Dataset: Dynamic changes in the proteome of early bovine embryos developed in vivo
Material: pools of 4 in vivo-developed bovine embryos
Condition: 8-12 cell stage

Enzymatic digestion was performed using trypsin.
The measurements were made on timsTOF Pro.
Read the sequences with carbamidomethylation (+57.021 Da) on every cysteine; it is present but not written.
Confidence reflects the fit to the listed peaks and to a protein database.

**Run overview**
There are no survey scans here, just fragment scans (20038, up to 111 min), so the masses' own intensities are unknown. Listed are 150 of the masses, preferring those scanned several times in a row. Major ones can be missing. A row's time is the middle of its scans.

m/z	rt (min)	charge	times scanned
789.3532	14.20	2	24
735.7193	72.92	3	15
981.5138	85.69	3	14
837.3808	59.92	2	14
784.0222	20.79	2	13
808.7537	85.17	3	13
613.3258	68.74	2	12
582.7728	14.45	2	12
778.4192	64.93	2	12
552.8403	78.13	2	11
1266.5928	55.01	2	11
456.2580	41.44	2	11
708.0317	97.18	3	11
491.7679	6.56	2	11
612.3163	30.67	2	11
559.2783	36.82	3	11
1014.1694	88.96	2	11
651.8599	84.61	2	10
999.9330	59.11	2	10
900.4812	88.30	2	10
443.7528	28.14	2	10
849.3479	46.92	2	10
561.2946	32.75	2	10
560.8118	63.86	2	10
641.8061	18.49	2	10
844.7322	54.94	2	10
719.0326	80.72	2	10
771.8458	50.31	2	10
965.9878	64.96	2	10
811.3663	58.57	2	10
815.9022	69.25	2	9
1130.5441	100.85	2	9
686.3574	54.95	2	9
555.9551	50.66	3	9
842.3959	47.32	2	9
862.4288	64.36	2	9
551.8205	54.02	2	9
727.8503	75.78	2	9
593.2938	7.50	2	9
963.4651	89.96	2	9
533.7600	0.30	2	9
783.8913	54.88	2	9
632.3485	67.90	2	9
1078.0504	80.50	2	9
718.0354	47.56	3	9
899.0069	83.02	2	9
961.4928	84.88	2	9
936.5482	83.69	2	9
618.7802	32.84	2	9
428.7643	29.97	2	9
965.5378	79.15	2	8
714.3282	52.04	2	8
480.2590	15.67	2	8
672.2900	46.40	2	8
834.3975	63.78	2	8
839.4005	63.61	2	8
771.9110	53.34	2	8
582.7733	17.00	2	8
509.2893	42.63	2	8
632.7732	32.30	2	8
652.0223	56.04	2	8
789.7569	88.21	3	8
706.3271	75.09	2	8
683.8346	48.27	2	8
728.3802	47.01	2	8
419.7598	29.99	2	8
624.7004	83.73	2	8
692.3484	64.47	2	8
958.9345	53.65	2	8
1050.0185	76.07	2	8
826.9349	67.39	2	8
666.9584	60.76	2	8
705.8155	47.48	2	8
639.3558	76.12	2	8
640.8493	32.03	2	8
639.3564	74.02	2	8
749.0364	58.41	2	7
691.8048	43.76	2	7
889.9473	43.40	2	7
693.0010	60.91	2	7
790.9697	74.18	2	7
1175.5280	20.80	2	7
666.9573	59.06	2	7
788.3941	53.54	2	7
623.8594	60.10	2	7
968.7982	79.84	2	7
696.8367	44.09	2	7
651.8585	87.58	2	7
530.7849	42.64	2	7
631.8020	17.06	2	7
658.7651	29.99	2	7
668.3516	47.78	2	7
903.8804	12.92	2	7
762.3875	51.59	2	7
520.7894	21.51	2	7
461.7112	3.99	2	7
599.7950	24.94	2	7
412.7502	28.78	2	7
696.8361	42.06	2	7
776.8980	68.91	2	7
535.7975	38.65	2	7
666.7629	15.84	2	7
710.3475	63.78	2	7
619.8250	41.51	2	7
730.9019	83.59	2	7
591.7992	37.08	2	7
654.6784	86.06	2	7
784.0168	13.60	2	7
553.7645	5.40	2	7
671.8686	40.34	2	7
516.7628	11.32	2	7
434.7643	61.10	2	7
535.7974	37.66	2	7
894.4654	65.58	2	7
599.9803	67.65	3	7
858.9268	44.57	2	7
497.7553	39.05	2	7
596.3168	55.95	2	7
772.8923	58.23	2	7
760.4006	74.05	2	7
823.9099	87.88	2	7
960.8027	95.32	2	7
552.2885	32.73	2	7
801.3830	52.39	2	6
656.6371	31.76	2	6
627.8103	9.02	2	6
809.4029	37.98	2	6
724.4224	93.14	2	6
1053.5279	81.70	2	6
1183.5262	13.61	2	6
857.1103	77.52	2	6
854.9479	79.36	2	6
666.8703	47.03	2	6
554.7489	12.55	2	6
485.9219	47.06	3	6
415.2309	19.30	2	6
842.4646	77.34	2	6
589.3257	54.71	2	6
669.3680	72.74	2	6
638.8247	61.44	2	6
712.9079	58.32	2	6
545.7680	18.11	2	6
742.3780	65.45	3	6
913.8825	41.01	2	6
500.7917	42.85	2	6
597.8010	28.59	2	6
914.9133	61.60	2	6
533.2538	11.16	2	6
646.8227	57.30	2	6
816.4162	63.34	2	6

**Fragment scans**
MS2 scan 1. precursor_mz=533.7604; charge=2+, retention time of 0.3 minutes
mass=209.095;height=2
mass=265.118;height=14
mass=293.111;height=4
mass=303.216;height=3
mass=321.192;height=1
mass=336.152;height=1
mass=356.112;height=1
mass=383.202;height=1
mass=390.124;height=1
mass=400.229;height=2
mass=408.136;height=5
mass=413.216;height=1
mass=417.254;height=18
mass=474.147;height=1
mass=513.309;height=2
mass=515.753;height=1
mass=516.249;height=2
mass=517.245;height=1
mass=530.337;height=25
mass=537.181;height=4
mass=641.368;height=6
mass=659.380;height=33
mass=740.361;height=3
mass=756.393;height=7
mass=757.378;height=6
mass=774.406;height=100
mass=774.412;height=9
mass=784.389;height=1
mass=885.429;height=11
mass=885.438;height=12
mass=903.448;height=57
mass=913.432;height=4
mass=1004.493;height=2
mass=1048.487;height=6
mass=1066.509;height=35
Leading candidate: YEDEINKR (almost certain, 99%)
What each peak is: 303.22 = y2, 417.25 = y3, 530.34 = y4, 659.38 = y5, 774.41 = y6, 903.45 = y7, 293.11 = b2, 408.14 = b3, 537.18 = b4, 400.23 = y3-17, 513.31 = y4-17, 641.37 = y5-18, 321.19 = y5-18(2+), 756.39 = y6-18, 757.38 = y6-17, 885.44 = y7-18, 390.12 = b3-18, 265.12 = a2, 1066.51 = parent

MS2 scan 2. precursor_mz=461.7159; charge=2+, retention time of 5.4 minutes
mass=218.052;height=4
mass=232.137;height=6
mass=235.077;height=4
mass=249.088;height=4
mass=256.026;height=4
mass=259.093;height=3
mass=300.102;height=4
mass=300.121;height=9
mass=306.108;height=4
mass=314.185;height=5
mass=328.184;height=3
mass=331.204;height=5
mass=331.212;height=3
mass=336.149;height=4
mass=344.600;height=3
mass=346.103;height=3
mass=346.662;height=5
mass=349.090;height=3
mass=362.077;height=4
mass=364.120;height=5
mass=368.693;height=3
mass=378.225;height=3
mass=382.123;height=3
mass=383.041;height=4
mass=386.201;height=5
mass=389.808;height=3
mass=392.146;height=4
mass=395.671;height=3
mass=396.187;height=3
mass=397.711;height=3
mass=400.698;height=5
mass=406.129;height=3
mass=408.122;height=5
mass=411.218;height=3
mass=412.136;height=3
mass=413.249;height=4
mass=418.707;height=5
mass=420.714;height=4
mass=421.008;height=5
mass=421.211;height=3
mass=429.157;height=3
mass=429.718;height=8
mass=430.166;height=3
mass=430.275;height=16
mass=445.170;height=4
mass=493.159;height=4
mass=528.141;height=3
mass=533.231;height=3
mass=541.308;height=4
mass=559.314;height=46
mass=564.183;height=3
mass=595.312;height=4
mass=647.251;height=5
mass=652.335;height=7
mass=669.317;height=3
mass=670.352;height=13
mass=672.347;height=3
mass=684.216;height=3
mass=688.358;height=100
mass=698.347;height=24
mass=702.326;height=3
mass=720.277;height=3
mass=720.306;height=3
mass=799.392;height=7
Leading candidate: SM[Oxidation]EEVVGR (almost certain, 99%)
What each peak is: 232.14 = y2, 331.21 = y3, 430.28 = y4, 559.31 = y5, 688.36 = y6, 235.08 = b2, 364.12 = b3, 493.16 = b4, 314.19 = y3-17, 413.25 = y4-17, 541.31 = y5-18, 670.35 = y6-18, 346.10 = b3-18, 429.16 = b4-64, 429.72 = parent-64(2+), 259.09 = int. EE, 328.18 = int. EVV, 406.13 = int. M[Oxidation]EE

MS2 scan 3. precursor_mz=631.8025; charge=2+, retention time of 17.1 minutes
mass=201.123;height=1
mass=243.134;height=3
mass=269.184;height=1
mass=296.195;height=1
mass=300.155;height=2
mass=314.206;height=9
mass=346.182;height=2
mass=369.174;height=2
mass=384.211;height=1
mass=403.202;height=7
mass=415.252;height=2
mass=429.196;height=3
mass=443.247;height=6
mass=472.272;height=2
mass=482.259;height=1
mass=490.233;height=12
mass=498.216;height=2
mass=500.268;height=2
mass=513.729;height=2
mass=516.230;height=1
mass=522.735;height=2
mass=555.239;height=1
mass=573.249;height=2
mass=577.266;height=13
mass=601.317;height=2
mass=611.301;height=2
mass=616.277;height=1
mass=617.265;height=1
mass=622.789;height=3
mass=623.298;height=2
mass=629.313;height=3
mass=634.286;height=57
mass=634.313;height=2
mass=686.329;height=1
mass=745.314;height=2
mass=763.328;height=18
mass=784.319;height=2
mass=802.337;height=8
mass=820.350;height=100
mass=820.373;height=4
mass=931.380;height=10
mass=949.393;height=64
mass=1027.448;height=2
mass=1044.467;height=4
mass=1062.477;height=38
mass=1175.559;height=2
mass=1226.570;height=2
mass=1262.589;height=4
Leading candidate: SLLEGEGSSGGGGR (almost certain, 99%)
What each peak is: 346.18 = y4, 403.20 = y5, 490.23 = y6, 577.27 = y7, 634.29 = y8, 763.33 = y9, 820.35 = y10, 949.39 = y11, 1062.48 = y12, 1175.56 = y13, 201.12 = b2, 314.21 = b3, 443.25 = b4, 500.27 = b5, 629.31 = b6, 686.33 = b7, 616.28 = y8-18, 617.27 = y8-17, 745.31 = y9-18, 802.34 = y10-18, 931.38 = y11-18, 1044.47 = y12-18, 522.74 = y12-18(2+), 296.20 = b3-18, 482.26 = b5-18, 611.30 = b6-18, 415.25 = a4, 472.27 = a5, 601.32 = a6, 622.79 = parent-18(2+), 1262.59 = parent, 243.13 = int. LE, 300.16 = int. LEG, 429.20 = int. LEGE

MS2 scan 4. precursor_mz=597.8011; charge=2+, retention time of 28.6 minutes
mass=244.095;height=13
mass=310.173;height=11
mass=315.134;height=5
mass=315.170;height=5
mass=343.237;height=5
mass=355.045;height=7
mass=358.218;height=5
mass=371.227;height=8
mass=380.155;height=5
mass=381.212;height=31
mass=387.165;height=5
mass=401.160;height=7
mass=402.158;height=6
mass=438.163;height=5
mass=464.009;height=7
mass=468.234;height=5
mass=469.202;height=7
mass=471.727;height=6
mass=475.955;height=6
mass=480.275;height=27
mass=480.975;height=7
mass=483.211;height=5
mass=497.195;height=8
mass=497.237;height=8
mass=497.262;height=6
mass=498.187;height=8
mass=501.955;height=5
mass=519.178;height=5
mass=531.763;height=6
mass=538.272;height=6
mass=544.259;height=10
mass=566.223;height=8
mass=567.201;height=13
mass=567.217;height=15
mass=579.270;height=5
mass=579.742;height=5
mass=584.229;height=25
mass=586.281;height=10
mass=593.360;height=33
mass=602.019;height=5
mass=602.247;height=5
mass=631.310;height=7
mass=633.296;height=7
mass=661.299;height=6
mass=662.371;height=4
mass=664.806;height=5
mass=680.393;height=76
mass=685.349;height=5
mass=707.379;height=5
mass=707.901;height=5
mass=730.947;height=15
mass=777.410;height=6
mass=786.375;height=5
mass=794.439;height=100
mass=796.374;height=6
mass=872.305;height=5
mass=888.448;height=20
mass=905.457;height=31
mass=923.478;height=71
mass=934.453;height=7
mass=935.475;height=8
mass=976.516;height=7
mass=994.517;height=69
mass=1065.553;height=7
Leading candidate: EAAENSLVAYK (almost certain, 99%)
What each peak is: 310.17 = y2, 381.21 = y3, 480.28 = y4, 593.36 = y5, 680.39 = y6, 794.44 = y7, 923.48 = y8, 994.52 = y9, 1065.55 = y10, 401.16 = b4, 602.25 = b6, 662.37 = y6-18, 777.41 = y7-17, 905.46 = y8-18, 976.52 = y9-18, 497.20 = b5-18, 498.19 = b5-17, 584.23 = b6-18, 796.37 = b8-18, 371.23 = int. SLVA, 402.16 = int. AENS

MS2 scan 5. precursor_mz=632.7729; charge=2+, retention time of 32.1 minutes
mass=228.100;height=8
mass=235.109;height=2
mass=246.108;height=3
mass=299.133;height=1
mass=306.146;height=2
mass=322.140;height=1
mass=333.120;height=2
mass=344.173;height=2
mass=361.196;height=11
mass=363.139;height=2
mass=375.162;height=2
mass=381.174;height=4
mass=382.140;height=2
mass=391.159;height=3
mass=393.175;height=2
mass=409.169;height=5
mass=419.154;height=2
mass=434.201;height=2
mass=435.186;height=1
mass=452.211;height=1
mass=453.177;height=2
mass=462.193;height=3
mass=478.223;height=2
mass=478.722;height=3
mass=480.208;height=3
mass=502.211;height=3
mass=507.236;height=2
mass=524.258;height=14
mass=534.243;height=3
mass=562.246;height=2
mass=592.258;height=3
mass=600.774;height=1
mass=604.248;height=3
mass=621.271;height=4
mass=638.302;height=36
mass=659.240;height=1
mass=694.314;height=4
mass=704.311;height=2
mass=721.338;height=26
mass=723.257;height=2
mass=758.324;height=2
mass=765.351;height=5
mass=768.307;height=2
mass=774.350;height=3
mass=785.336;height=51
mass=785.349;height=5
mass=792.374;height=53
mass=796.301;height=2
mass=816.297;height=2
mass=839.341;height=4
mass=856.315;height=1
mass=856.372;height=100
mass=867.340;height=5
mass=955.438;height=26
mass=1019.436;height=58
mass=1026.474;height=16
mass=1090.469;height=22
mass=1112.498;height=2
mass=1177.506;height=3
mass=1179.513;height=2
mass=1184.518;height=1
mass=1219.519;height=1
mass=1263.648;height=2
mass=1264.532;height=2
Leading candidate: SSAYAM[Oxidation]NYWR (almost certain, 99%)
What each peak is: 361.20 = y2, 524.26 = y3, 638.30 = y4, 785.34 = y5, 393.18 = y5(2+), 856.37 = y6, 1019.44 = y7, 1090.47 = y8, 1177.51 = y9, 246.11 = b3, 409.17 = b4, 480.21 = b5, 344.17 = y2-17, 507.24 = y3-17, 621.27 = y4-17, 721.34 = y5-64, 768.31 = y5-17, 792.37 = y6-64, 839.34 = y6-17, 955.44 = y7-64, 1026.47 = y8-64, 228.10 = b3-18, 391.16 = b4-18, 462.19 = b5-18, 381.17 = a4, 452.21 = a5, 600.77 = parent-64(2+), 1264.53 = parent, 235.11 = int. AY, 322.14 = int. SAY, 333.12 = int. AM[Oxidation]N, 382.14 = int. YAM[Oxidation], 453.18 = int. AYAM[Oxidation]

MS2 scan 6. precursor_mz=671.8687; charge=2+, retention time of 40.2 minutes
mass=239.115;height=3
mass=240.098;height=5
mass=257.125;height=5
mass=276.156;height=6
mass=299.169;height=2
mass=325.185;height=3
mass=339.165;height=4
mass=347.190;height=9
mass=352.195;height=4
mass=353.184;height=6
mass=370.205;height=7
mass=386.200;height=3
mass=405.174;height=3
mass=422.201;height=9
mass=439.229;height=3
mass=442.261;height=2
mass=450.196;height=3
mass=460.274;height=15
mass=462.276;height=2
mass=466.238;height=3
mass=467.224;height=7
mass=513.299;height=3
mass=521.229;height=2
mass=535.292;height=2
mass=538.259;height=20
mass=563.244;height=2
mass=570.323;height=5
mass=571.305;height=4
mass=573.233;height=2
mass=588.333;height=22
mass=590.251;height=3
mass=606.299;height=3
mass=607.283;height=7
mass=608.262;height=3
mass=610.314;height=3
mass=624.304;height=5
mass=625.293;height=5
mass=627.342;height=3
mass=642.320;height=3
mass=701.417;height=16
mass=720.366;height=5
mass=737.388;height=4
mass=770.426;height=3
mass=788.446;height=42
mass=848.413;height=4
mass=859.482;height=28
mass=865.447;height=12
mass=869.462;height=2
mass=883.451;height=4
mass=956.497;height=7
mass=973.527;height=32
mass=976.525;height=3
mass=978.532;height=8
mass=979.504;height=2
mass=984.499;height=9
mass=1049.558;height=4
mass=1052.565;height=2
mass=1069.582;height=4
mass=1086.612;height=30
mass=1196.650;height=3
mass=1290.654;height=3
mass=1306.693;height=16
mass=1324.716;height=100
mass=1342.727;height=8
Leading candidate: QQLNASLQLAEK (almost certain, 99%)
What each peak is: 276.16 = y2, 347.19 = y3, 460.27 = y4, 588.33 = y5, 701.42 = y6, 788.45 = y7, 859.48 = y8, 973.53 = y9, 1086.61 = y10, 257.13 = b2, 370.21 = b3, 642.32 = b6, 883.45 = b8, 442.26 = y4-18, 570.32 = y5-18, 571.31 = y5-17, 770.43 = y7-18, 956.50 = y9-17, 1069.58 = y10-17, 535.29 = y10-17(2+), 239.12 = b2-18, 240.10 = b2-17, 352.20 = b3-18, 353.18 = b3-17, 466.24 = b4-18, 467.22 = b4-17, 538.26 = b5-17, 624.30 = b6-18, 625.29 = b6-17, 737.39 = b7-18, 865.45 = b8-18, 978.53 = b9-18, 979.50 = b9-17, 1049.56 = b10-18, 1342.73 = parent, 299.17 = int. LNA, 386.20 = int. LNAS

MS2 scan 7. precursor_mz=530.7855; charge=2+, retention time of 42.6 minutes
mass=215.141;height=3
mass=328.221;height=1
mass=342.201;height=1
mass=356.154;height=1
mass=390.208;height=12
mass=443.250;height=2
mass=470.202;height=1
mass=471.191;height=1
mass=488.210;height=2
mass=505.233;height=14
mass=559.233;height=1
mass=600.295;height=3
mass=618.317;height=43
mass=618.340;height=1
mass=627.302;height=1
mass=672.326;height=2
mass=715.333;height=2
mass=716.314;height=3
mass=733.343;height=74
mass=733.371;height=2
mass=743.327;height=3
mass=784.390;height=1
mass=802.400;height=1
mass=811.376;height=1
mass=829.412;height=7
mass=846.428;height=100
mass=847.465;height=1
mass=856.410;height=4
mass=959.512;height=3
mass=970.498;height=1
Leading candidate: TLLDIDNTR (almost certain, 99%)
What each peak is: 390.21 = y3, 505.23 = y4, 618.32 = y5, 733.34 = y6, 846.43 = y7, 959.51 = y8, 215.14 = b2, 328.22 = b3, 443.25 = b4, 488.21 = y4-17, 715.33 = y6-18, 716.31 = y6-17, 829.41 = y7-17, 342.20 = int. LLD

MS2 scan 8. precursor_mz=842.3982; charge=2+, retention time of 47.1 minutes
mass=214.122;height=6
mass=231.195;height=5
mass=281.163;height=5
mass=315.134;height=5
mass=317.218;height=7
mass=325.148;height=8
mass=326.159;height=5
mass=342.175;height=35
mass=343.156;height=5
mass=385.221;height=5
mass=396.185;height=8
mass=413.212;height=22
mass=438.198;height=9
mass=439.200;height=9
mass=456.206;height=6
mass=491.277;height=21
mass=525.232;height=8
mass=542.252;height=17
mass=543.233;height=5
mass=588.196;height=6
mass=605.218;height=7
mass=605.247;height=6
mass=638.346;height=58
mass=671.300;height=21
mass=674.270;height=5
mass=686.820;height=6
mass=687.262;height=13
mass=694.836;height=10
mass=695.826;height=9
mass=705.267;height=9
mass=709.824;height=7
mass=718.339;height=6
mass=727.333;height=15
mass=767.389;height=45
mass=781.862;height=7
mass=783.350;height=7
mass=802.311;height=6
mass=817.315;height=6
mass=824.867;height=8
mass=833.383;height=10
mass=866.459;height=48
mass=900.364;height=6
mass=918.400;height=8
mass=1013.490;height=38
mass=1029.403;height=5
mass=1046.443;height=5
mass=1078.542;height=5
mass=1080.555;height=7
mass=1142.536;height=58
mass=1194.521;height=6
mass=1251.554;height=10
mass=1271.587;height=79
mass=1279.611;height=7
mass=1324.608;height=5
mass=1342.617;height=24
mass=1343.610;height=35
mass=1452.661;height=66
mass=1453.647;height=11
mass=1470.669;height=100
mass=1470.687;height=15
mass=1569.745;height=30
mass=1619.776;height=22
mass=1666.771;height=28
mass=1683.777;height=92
Leading candidate: NVQAEEM[Oxidation]VEFSSGLK (almost certain, 99%)
What each peak is: 317.22 = y3, 491.28 = y5, 638.35 = y6, 767.39 = y7, 866.46 = y8, 1013.49 = y9, 1142.54 = y10, 1271.59 = y11, 1342.62 = y12, 1470.69 = y13, 1569.75 = y14, 214.12 = b2, 342.18 = b3, 413.21 = b4, 542.25 = b5, 671.30 = b6, 1046.44 = b9, 1078.54 = y10-64, 1324.61 = y12-18, 1452.66 = y13-18, 1453.65 = y13-17, 727.33 = y13-17(2+), 325.15 = b3-17, 396.19 = b4-17, 525.23 = b5-17, 900.36 = b8-17, 1029.40 = b9-17, 385.22 = a4, 833.38 = parent-18(2+), 1683.78 = parent, 1343.61 = y12 M+1

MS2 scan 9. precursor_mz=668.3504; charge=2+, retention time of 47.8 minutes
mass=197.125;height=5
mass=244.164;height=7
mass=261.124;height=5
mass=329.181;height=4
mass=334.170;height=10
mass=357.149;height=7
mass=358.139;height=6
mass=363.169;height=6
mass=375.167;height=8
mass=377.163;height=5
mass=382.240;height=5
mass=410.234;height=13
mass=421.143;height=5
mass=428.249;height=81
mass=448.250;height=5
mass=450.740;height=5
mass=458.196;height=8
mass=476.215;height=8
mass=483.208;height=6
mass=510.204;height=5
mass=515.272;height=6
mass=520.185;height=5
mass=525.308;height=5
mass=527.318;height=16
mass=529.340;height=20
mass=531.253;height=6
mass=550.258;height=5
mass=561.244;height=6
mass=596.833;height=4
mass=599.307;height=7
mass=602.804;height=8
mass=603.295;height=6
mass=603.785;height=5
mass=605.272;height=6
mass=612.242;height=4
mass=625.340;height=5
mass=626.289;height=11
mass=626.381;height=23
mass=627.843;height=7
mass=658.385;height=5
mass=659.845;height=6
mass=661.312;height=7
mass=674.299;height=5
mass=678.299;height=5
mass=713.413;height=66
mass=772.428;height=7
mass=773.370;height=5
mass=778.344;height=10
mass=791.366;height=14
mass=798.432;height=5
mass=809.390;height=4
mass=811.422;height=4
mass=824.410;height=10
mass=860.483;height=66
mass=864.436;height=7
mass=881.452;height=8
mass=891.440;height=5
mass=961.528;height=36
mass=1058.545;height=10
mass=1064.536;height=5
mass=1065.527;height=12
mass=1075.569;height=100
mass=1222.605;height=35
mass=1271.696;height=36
Leading candidate: IM[Oxidation]NTFSVVPSPK (almost certain, 99%)
What each peak is: 244.16 = y2, 428.25 = y4, 527.32 = y5, 626.38 = y6, 713.41 = y7, 860.48 = y8, 961.53 = y9, 1075.57 = y10, 1222.61 = y11, 261.12 = b2, 375.17 = b3, 476.22 = b4, 809.39 = b7, 410.23 = y4-18, 1058.55 = y10-17, 602.80 = y11-18(2+), 603.30 = y11-17(2+), 197.13 = b2-64, 358.14 = b3-17, 605.27 = b5-18, 791.37 = b7-18

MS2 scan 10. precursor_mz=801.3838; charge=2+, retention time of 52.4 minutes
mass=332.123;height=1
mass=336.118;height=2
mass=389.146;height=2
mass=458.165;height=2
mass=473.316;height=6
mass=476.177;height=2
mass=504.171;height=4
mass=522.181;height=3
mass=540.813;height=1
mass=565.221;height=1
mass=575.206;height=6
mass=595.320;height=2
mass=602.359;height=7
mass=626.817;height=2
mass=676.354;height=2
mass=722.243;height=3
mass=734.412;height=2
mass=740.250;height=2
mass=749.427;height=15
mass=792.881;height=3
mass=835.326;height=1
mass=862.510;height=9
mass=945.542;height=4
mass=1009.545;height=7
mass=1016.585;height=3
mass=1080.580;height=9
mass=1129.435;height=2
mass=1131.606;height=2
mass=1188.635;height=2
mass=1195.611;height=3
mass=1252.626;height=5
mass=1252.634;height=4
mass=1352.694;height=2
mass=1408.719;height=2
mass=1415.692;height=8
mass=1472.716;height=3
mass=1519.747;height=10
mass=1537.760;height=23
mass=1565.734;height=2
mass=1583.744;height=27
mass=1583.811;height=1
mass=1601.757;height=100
Leading candidate: EGYGDAM[Oxidation]LFEGLRK (almost certain, 99%)
What each peak is: 473.32 = y4, 602.36 = y5, 749.43 = y6, 862.51 = y7, 1009.55 = y8, 1080.58 = y9, 1195.61 = y10, 1252.63 = y11, 626.82 = y11(2+), 1415.69 = y12, 1472.72 = y13, 522.18 = b5, 740.25 = b7, 1129.44 = b10, 945.54 = y8-64, 1016.59 = y9-64, 1131.61 = y10-64, 1188.64 = y11-64, 1408.72 = y13-64, 332.12 = b3-18, 389.15 = b4-18, 504.17 = b5-18, 575.21 = b6-18, 722.24 = b7-18, 835.33 = b8-18, 1601.76 = parent, 336.12 = int. YGD

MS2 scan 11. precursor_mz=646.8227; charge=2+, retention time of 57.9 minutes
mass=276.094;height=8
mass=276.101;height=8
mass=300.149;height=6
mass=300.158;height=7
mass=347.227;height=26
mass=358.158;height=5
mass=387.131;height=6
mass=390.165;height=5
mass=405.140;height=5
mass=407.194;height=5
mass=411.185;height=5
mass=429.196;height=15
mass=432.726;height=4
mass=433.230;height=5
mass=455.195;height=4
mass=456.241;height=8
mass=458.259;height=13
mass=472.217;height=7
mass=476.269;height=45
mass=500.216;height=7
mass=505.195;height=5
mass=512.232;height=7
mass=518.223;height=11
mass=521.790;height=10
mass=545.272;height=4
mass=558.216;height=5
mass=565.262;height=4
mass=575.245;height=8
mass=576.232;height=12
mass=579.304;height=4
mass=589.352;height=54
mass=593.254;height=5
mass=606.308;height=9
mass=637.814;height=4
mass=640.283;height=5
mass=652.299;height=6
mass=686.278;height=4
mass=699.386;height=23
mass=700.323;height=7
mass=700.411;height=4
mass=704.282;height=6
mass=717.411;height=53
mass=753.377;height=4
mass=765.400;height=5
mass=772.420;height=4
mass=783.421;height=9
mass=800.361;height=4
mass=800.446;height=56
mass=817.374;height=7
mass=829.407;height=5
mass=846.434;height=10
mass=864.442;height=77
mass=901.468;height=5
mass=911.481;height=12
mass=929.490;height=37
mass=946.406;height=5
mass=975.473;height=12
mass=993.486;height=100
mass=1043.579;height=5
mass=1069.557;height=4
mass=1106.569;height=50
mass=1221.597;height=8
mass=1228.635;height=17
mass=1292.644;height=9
Leading candidate: ADLEM[Oxidation]QIESLK (almost certain, 99%)
What each peak is: 347.23 = y3, 476.27 = y4, 589.35 = y5, 717.41 = y6, 864.44 = y7, 432.73 = y7(2+), 993.49 = y8, 1106.57 = y9, 1221.60 = y10, 429.20 = b4, 576.23 = b5, 704.28 = b6, 817.37 = b7, 946.41 = b8, 458.26 = y4-18, 800.45 = y7-64, 846.43 = y7-18, 929.49 = y8-64, 975.47 = y8-18, 545.27 = y9-17(2+), 411.19 = b4-18, 512.23 = b5-64, 558.22 = b5-18, 686.28 = b6-18, 753.38 = b7-64, 637.81 = parent-18(2+), 276.10 = int. M[Oxidation]Q, 358.16 = int. DLE, 387.13 = int. EM[Oxidation]Q-18, 390.17 = int. LEM[Oxidation], 405.14 = int. EM[Oxidation]Q, 505.20 = int. DLEM[Oxidation], 518.22 = int. LEM[Oxidation]Q

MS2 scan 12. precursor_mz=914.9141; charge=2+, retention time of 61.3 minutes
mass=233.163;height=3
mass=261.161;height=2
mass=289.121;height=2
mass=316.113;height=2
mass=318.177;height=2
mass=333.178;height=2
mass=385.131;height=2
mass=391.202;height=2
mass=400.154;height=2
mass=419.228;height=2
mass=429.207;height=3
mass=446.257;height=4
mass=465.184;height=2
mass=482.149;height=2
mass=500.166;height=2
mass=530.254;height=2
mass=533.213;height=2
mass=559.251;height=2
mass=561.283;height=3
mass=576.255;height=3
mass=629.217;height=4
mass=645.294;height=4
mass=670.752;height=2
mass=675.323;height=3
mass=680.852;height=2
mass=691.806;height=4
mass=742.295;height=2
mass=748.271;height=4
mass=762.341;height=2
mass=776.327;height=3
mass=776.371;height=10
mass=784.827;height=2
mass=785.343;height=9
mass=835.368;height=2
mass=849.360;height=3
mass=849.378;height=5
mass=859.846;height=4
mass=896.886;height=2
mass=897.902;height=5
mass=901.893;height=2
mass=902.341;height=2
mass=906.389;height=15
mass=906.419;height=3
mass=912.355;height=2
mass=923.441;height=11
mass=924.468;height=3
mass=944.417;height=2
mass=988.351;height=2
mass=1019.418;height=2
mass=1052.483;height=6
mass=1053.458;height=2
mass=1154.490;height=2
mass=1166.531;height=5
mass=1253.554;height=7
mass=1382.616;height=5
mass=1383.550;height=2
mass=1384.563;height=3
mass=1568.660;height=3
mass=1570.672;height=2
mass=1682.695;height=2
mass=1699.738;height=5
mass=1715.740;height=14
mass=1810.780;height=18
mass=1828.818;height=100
Leading candidate: IFGEESNEFTNDLGEK (almost certain, 99%)
What each peak is: 333.18 = y3, 446.26 = y4, 561.28 = y5, 675.32 = y6, 776.37 = y7, 923.44 = y8, 1052.48 = y9, 1166.53 = y10, 1253.55 = y11, 1382.62 = y12, 691.81 = y12(2+), 1568.66 = y14, 784.83 = y14(2+), 1715.74 = y15, 261.16 = b2, 318.18 = b3, 576.26 = b5, 906.39 = b8, 1053.46 = b9, 1154.49 = b10, 1383.55 = b12, 1682.70 = b15, 906.42 = y8-17, 776.33 = y14-17(2+), 849.36 = y15-18(2+), 429.21 = b4-18, 645.29 = b6-18, 233.16 = a2, 1828.82 = parent, 316.11 = int. GEE, 1384.56 = b12 M+1

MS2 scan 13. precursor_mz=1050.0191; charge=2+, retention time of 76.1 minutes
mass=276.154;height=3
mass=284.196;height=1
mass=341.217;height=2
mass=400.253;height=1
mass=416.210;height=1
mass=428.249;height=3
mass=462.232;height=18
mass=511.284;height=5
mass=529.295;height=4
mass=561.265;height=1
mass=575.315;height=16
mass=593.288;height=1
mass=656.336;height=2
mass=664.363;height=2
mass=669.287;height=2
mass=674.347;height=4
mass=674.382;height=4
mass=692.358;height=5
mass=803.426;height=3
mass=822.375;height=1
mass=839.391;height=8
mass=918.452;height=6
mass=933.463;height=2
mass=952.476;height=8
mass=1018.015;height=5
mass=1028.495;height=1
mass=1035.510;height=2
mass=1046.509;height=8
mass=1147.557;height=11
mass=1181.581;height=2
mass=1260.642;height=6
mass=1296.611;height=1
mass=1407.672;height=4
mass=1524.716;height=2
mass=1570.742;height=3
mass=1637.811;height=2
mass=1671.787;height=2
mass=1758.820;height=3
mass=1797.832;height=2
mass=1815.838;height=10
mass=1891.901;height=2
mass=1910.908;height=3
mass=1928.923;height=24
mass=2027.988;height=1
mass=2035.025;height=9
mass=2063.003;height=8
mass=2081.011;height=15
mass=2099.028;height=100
Leading candidate: AVIGSTYM[Oxidation]LTQDEVLWEK (almost certain, 99%)
What each peak is: 276.15 = y2, 462.23 = y3, 575.32 = y4, 674.38 = y5, 803.43 = y6, 918.45 = y7, 1046.51 = y8, 1147.56 = y9, 1260.64 = y10, 1407.67 = y11, 1570.74 = y12, 1671.79 = y13, 1758.82 = y14, 1815.84 = y15, 1928.92 = y16, 2027.99 = y17, 284.20 = b3, 341.22 = b4, 428.25 = b5, 529.30 = b6, 692.36 = b7, 839.39 = b8, 952.48 = b9, 1181.58 = b11, 1296.61 = b12, 1524.72 = b14, 1637.81 = b15, 1028.50 = y8-18, 1797.83 = y15-18, 1910.91 = y16-18, 511.28 = b6-18, 674.35 = b7-18, 1035.51 = b10-18, 400.25 = a5, 664.36 = a7, 1018.02 = parent-64(2+), 2099.03 = parent

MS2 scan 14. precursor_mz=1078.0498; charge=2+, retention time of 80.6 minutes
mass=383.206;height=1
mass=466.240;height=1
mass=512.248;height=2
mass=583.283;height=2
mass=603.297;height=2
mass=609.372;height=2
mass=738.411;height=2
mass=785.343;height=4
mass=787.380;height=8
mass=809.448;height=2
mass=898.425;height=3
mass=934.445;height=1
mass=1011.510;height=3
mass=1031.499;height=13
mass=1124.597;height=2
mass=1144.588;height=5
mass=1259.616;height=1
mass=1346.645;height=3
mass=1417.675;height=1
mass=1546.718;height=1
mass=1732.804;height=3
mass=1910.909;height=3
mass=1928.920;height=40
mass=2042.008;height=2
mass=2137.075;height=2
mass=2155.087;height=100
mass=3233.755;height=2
Leading candidate: LIPVWEASDLPFPSHYQR (almost certain, 99%)
What each peak is: 466.24 = y3, 603.30 = y4, 787.38 = y6, 934.45 = y7, 1031.50 = y8, 1144.59 = y9, 1259.62 = y10, 1346.65 = y11, 1417.68 = y12, 1546.72 = y13, 1732.80 = y14, 1928.92 = y16, 2042.01 = y17, 609.37 = b5, 738.41 = b6, 809.45 = b7, 1011.51 = b9, 1124.60 = b10, 1910.91 = y16-18, 2155.09 = parent, 383.21 = int. PVW, 512.25 = int. PVWE, 583.28 = int. PVWEA

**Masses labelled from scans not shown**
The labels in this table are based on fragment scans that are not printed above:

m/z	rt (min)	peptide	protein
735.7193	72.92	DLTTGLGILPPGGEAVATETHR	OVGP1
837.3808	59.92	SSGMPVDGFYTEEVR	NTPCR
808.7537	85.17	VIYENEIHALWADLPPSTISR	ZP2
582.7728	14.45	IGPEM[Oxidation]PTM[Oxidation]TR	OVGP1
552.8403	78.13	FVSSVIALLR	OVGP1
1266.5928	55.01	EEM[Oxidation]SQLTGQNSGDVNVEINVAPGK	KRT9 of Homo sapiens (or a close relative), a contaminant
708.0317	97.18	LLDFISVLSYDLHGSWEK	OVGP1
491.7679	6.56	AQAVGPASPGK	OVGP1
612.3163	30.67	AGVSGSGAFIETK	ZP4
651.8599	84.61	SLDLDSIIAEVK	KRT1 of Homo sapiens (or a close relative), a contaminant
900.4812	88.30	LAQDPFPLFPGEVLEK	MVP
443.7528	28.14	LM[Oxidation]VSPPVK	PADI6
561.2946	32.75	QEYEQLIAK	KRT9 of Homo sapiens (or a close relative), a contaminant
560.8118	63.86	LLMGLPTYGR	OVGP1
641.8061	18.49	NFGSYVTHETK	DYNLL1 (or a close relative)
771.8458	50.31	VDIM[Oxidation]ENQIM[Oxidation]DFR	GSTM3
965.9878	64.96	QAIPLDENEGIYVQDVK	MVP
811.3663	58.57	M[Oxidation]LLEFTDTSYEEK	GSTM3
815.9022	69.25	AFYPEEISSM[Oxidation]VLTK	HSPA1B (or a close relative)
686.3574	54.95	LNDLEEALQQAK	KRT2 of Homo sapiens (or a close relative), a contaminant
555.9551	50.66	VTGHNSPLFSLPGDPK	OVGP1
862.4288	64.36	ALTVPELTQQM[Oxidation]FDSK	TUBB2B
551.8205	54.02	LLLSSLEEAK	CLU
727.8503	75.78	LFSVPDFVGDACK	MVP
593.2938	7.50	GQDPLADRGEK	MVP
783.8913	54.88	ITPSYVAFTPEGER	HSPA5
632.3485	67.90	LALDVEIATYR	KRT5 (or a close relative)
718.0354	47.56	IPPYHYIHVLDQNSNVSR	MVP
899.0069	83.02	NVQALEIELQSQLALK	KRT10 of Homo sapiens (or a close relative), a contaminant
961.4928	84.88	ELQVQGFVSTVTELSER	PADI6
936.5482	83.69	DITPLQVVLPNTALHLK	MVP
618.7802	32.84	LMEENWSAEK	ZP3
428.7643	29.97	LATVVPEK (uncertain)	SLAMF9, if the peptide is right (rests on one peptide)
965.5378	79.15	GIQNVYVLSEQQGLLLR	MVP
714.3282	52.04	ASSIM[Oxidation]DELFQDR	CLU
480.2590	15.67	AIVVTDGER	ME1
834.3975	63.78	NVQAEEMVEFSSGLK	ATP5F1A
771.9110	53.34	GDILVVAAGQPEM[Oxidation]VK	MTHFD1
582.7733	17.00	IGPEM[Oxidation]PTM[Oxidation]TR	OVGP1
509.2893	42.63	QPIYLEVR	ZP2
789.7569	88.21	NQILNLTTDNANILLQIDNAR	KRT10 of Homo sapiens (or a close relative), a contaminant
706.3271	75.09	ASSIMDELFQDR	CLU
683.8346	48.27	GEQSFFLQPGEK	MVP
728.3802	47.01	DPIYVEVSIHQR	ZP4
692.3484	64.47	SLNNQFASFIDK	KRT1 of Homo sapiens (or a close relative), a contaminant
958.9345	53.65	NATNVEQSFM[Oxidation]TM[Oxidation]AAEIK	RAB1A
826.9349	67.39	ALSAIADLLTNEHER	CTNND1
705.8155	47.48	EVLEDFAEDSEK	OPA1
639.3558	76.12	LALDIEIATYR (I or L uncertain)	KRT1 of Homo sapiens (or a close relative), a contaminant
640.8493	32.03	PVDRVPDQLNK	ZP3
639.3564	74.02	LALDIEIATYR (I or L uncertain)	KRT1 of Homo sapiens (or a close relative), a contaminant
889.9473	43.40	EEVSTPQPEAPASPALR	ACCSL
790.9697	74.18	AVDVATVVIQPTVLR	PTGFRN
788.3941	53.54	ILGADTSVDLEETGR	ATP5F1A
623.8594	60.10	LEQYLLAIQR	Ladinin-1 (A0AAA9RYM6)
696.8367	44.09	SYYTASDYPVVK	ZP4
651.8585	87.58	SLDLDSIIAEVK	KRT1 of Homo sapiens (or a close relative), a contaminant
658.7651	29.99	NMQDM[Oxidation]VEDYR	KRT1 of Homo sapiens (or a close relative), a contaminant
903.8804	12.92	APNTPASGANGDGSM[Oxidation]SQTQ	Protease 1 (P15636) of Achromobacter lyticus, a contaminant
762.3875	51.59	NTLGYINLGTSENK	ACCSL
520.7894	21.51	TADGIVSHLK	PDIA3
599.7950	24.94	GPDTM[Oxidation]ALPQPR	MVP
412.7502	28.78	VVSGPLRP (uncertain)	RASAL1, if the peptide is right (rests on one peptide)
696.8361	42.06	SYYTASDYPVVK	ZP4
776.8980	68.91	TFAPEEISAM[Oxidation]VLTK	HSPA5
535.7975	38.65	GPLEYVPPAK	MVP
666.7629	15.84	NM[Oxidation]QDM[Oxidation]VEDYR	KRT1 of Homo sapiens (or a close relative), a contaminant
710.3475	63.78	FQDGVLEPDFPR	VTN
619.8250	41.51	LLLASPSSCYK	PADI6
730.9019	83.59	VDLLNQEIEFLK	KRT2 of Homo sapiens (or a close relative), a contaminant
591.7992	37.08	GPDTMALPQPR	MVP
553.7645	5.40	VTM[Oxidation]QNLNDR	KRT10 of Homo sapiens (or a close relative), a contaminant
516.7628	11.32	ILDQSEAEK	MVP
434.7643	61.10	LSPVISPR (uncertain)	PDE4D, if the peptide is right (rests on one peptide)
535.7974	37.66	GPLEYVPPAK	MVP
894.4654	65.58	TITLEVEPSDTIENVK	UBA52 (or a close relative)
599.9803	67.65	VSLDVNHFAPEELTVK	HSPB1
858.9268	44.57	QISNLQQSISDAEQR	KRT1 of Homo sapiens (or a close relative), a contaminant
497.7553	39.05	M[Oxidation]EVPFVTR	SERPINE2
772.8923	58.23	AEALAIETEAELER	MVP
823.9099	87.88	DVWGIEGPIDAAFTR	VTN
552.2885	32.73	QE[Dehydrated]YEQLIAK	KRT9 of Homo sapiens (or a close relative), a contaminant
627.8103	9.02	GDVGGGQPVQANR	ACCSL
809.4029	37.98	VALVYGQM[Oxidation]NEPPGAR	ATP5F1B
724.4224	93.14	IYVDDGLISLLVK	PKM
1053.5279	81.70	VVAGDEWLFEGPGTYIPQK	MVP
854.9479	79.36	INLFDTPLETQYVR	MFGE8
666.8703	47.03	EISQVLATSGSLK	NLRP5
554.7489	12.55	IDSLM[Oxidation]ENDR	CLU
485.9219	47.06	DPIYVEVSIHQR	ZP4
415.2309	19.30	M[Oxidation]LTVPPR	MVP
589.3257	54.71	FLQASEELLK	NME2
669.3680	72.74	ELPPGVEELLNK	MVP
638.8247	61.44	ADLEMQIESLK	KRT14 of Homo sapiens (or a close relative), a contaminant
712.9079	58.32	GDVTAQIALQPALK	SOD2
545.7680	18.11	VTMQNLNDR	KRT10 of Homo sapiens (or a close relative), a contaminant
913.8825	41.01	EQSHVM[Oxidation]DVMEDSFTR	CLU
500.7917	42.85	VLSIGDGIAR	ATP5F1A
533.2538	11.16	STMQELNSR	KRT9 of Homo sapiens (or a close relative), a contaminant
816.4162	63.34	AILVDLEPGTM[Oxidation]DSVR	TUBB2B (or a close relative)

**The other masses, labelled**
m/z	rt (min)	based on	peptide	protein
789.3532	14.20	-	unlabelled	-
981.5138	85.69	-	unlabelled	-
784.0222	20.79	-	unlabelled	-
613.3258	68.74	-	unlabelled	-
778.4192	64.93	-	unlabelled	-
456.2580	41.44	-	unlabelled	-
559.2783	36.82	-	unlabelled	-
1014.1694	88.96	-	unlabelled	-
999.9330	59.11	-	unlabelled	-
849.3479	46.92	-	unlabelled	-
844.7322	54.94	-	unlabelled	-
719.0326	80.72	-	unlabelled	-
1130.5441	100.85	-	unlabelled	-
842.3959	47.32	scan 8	NVQAEEM[Oxidation]VEFSSGLK	ATP5F1A
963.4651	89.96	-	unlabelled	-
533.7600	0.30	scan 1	YEDEINKR	KRT1 of Homo sapiens (or a close relative), a contaminant
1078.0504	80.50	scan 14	LIPVWEASDLPFPSHYQR	ZP4
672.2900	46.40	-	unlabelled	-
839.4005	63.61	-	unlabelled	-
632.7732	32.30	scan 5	SSAYAM[Oxidation]NYWR	OVGP1
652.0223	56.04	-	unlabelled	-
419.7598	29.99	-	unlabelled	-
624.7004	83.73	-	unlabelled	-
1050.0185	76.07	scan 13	AVIGSTYM[Oxidation]LTQDEVLWEK	MVP
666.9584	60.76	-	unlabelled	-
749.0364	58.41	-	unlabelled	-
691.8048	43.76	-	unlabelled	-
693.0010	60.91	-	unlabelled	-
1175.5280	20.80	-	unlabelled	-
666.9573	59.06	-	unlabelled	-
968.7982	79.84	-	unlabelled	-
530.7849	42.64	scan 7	TLLDIDNTR	KRT9 of Homo sapiens (or a close relative), a contaminant
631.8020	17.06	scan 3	SLLEGEGSSGGGGR	KRT10 of Homo sapiens (or a close relative), a contaminant
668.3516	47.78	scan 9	IM[Oxidation]NTFSVVPSPK	TUBB4B (or a close relative)
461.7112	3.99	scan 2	SM[Oxidation]EEVVGR	ALDH2
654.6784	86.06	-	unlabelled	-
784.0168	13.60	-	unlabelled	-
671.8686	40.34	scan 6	QQLNASLQLAEK	CLU
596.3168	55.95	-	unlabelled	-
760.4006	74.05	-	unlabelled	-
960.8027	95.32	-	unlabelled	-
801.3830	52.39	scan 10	EGYGDAM[Oxidation]LFEGLRK	PADI6
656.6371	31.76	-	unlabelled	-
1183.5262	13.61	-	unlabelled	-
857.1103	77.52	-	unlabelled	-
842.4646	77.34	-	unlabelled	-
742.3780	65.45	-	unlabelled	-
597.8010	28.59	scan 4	EAAENSLVAYK	YWHAE
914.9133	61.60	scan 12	IFGEESNEFTNDLGEK	INPP1
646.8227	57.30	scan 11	ADLEM[Oxidation]QIESLK	KRT14 of Homo sapiens (or a close relative), a contaminant

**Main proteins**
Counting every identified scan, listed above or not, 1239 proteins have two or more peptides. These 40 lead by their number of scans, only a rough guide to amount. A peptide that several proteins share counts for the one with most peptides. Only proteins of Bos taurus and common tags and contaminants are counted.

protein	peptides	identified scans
Oviduct-specific glycoprotein (OVGP1, Q28042)	38	476
Major vault protein (MVP, Q3SYU9)	59	350
Keratin, type II cytoskeletal 1 (KRT1, P04264, Homo sapiens), a common contaminant	39	238
Clusterin (CLU, P17697)	20	181
Keratin, type I cytoskeletal 9 (KRT9, P35527, Homo sapiens), a common contaminant	26	163
Zona pellucida sperm-binding protein 4 (ZP4, Q9BH11)	16	141
Dynamin-like GTPase OPA1, mitochondrial (OPA1, A0A3Q1LJL3)	41	128
Keratin, type I cytoskeletal 10 (KRT10, P13645, Homo sapiens), a common contaminant	35	123
Protease 1 (P15636, Achromobacter lyticus), a common contaminant	15	121
Endoplasmic reticulum chaperone BiP (HSPA5, Q0VCX2)	34	112
Protein-arginine deiminase (PADI6, A0AAA9TGP5)	21	103
Trypsin (P00761, Sus scrofa), a common contaminant	9	102
Keratin, type II cytoskeletal 2 epidermal (KRT2, P35908, Homo sapiens), a common contaminant	29	98
Zona pellucida sperm-binding protein 2 (ZP2, Q9BH10)	18	89
Protein disulfide-isomerase A3 (PDIA3, P38657)	24	88
Zona pellucida sperm-binding protein 3 (ZP3, P48830)	15	85
Mitochondrial adenyl nucleotide antiporter SLC25A24 (SLC25A24, A5PJZ1)	25	84
Endoplasmin (HSP90B1, Q95M18)	32	83
Heat shock protein HSP 90-alpha (HSP90AA1, Q76LV2)	26	82
enoyl-CoA hydratase (HADHA, A0A3Q1NDR1)	20	81
NLR family pyrin domain containing 8 (NLRP8, E1BL33)	30	77
NACHT, LRR and PYD domains-containing protein 5 (NLRP5, Q647I9)	29	77
Protein disulfide-isomerase A4 (PDIA4, Q29RV1)	31	74
Hypoxia up-regulated protein 1 (HYOU1, A0A3Q1MJM1)	30	74
ATP synthase F(1) complex catalytic subunit beta, mitochondrial (ATP5F1B, P00829)	21	72
Glutathione S-transferase (GSTM3, Q2KIV8)	14	70
C-1-tetrahydrofolate synthase, cytoplasmic (MTHFD1, A4FUD0)	28	66
Cytoplasmic dynein 1 heavy chain 1 (DYNC1H1, E1BDX8)	42	65
60 kDa heat shock protein, mitochondrial (HSPD1, P31081)	23	63
ATP synthase F(1) complex subunit alpha, mitochondrial (ATP5F1A, P19483)	14	62
Extended synaptotagmin-1 (ESYT1, A0JN43)	30	61
Transitional endoplasmic reticulum ATPase (VCP, Q3ZBT1)	26	58
Protein disulfide-isomerase (P4HB, P05307)	24	58
Myosin-10 (MYH10, Q27991)	39	57
Tubulin beta-4B chain (TUBB4B, Q3MHM5)	14	57
Heat shock cognate 71 kDa protein (HSPA8, P19120)	19	56
Cullin-associated NEDD8-dissociated protein 1 (CAND1, A7MBJ5)	27	55
Stress-70 protein, mitochondrial (HSPA9, Q3ZCH0)	23	54
Heat shock 70 kDa protein 1B (HSPA1B, Q27965) (or a close relative)	18	52
Keratin, type II cytoskeletal 5 (KRT5, Q5XQN5)	17	52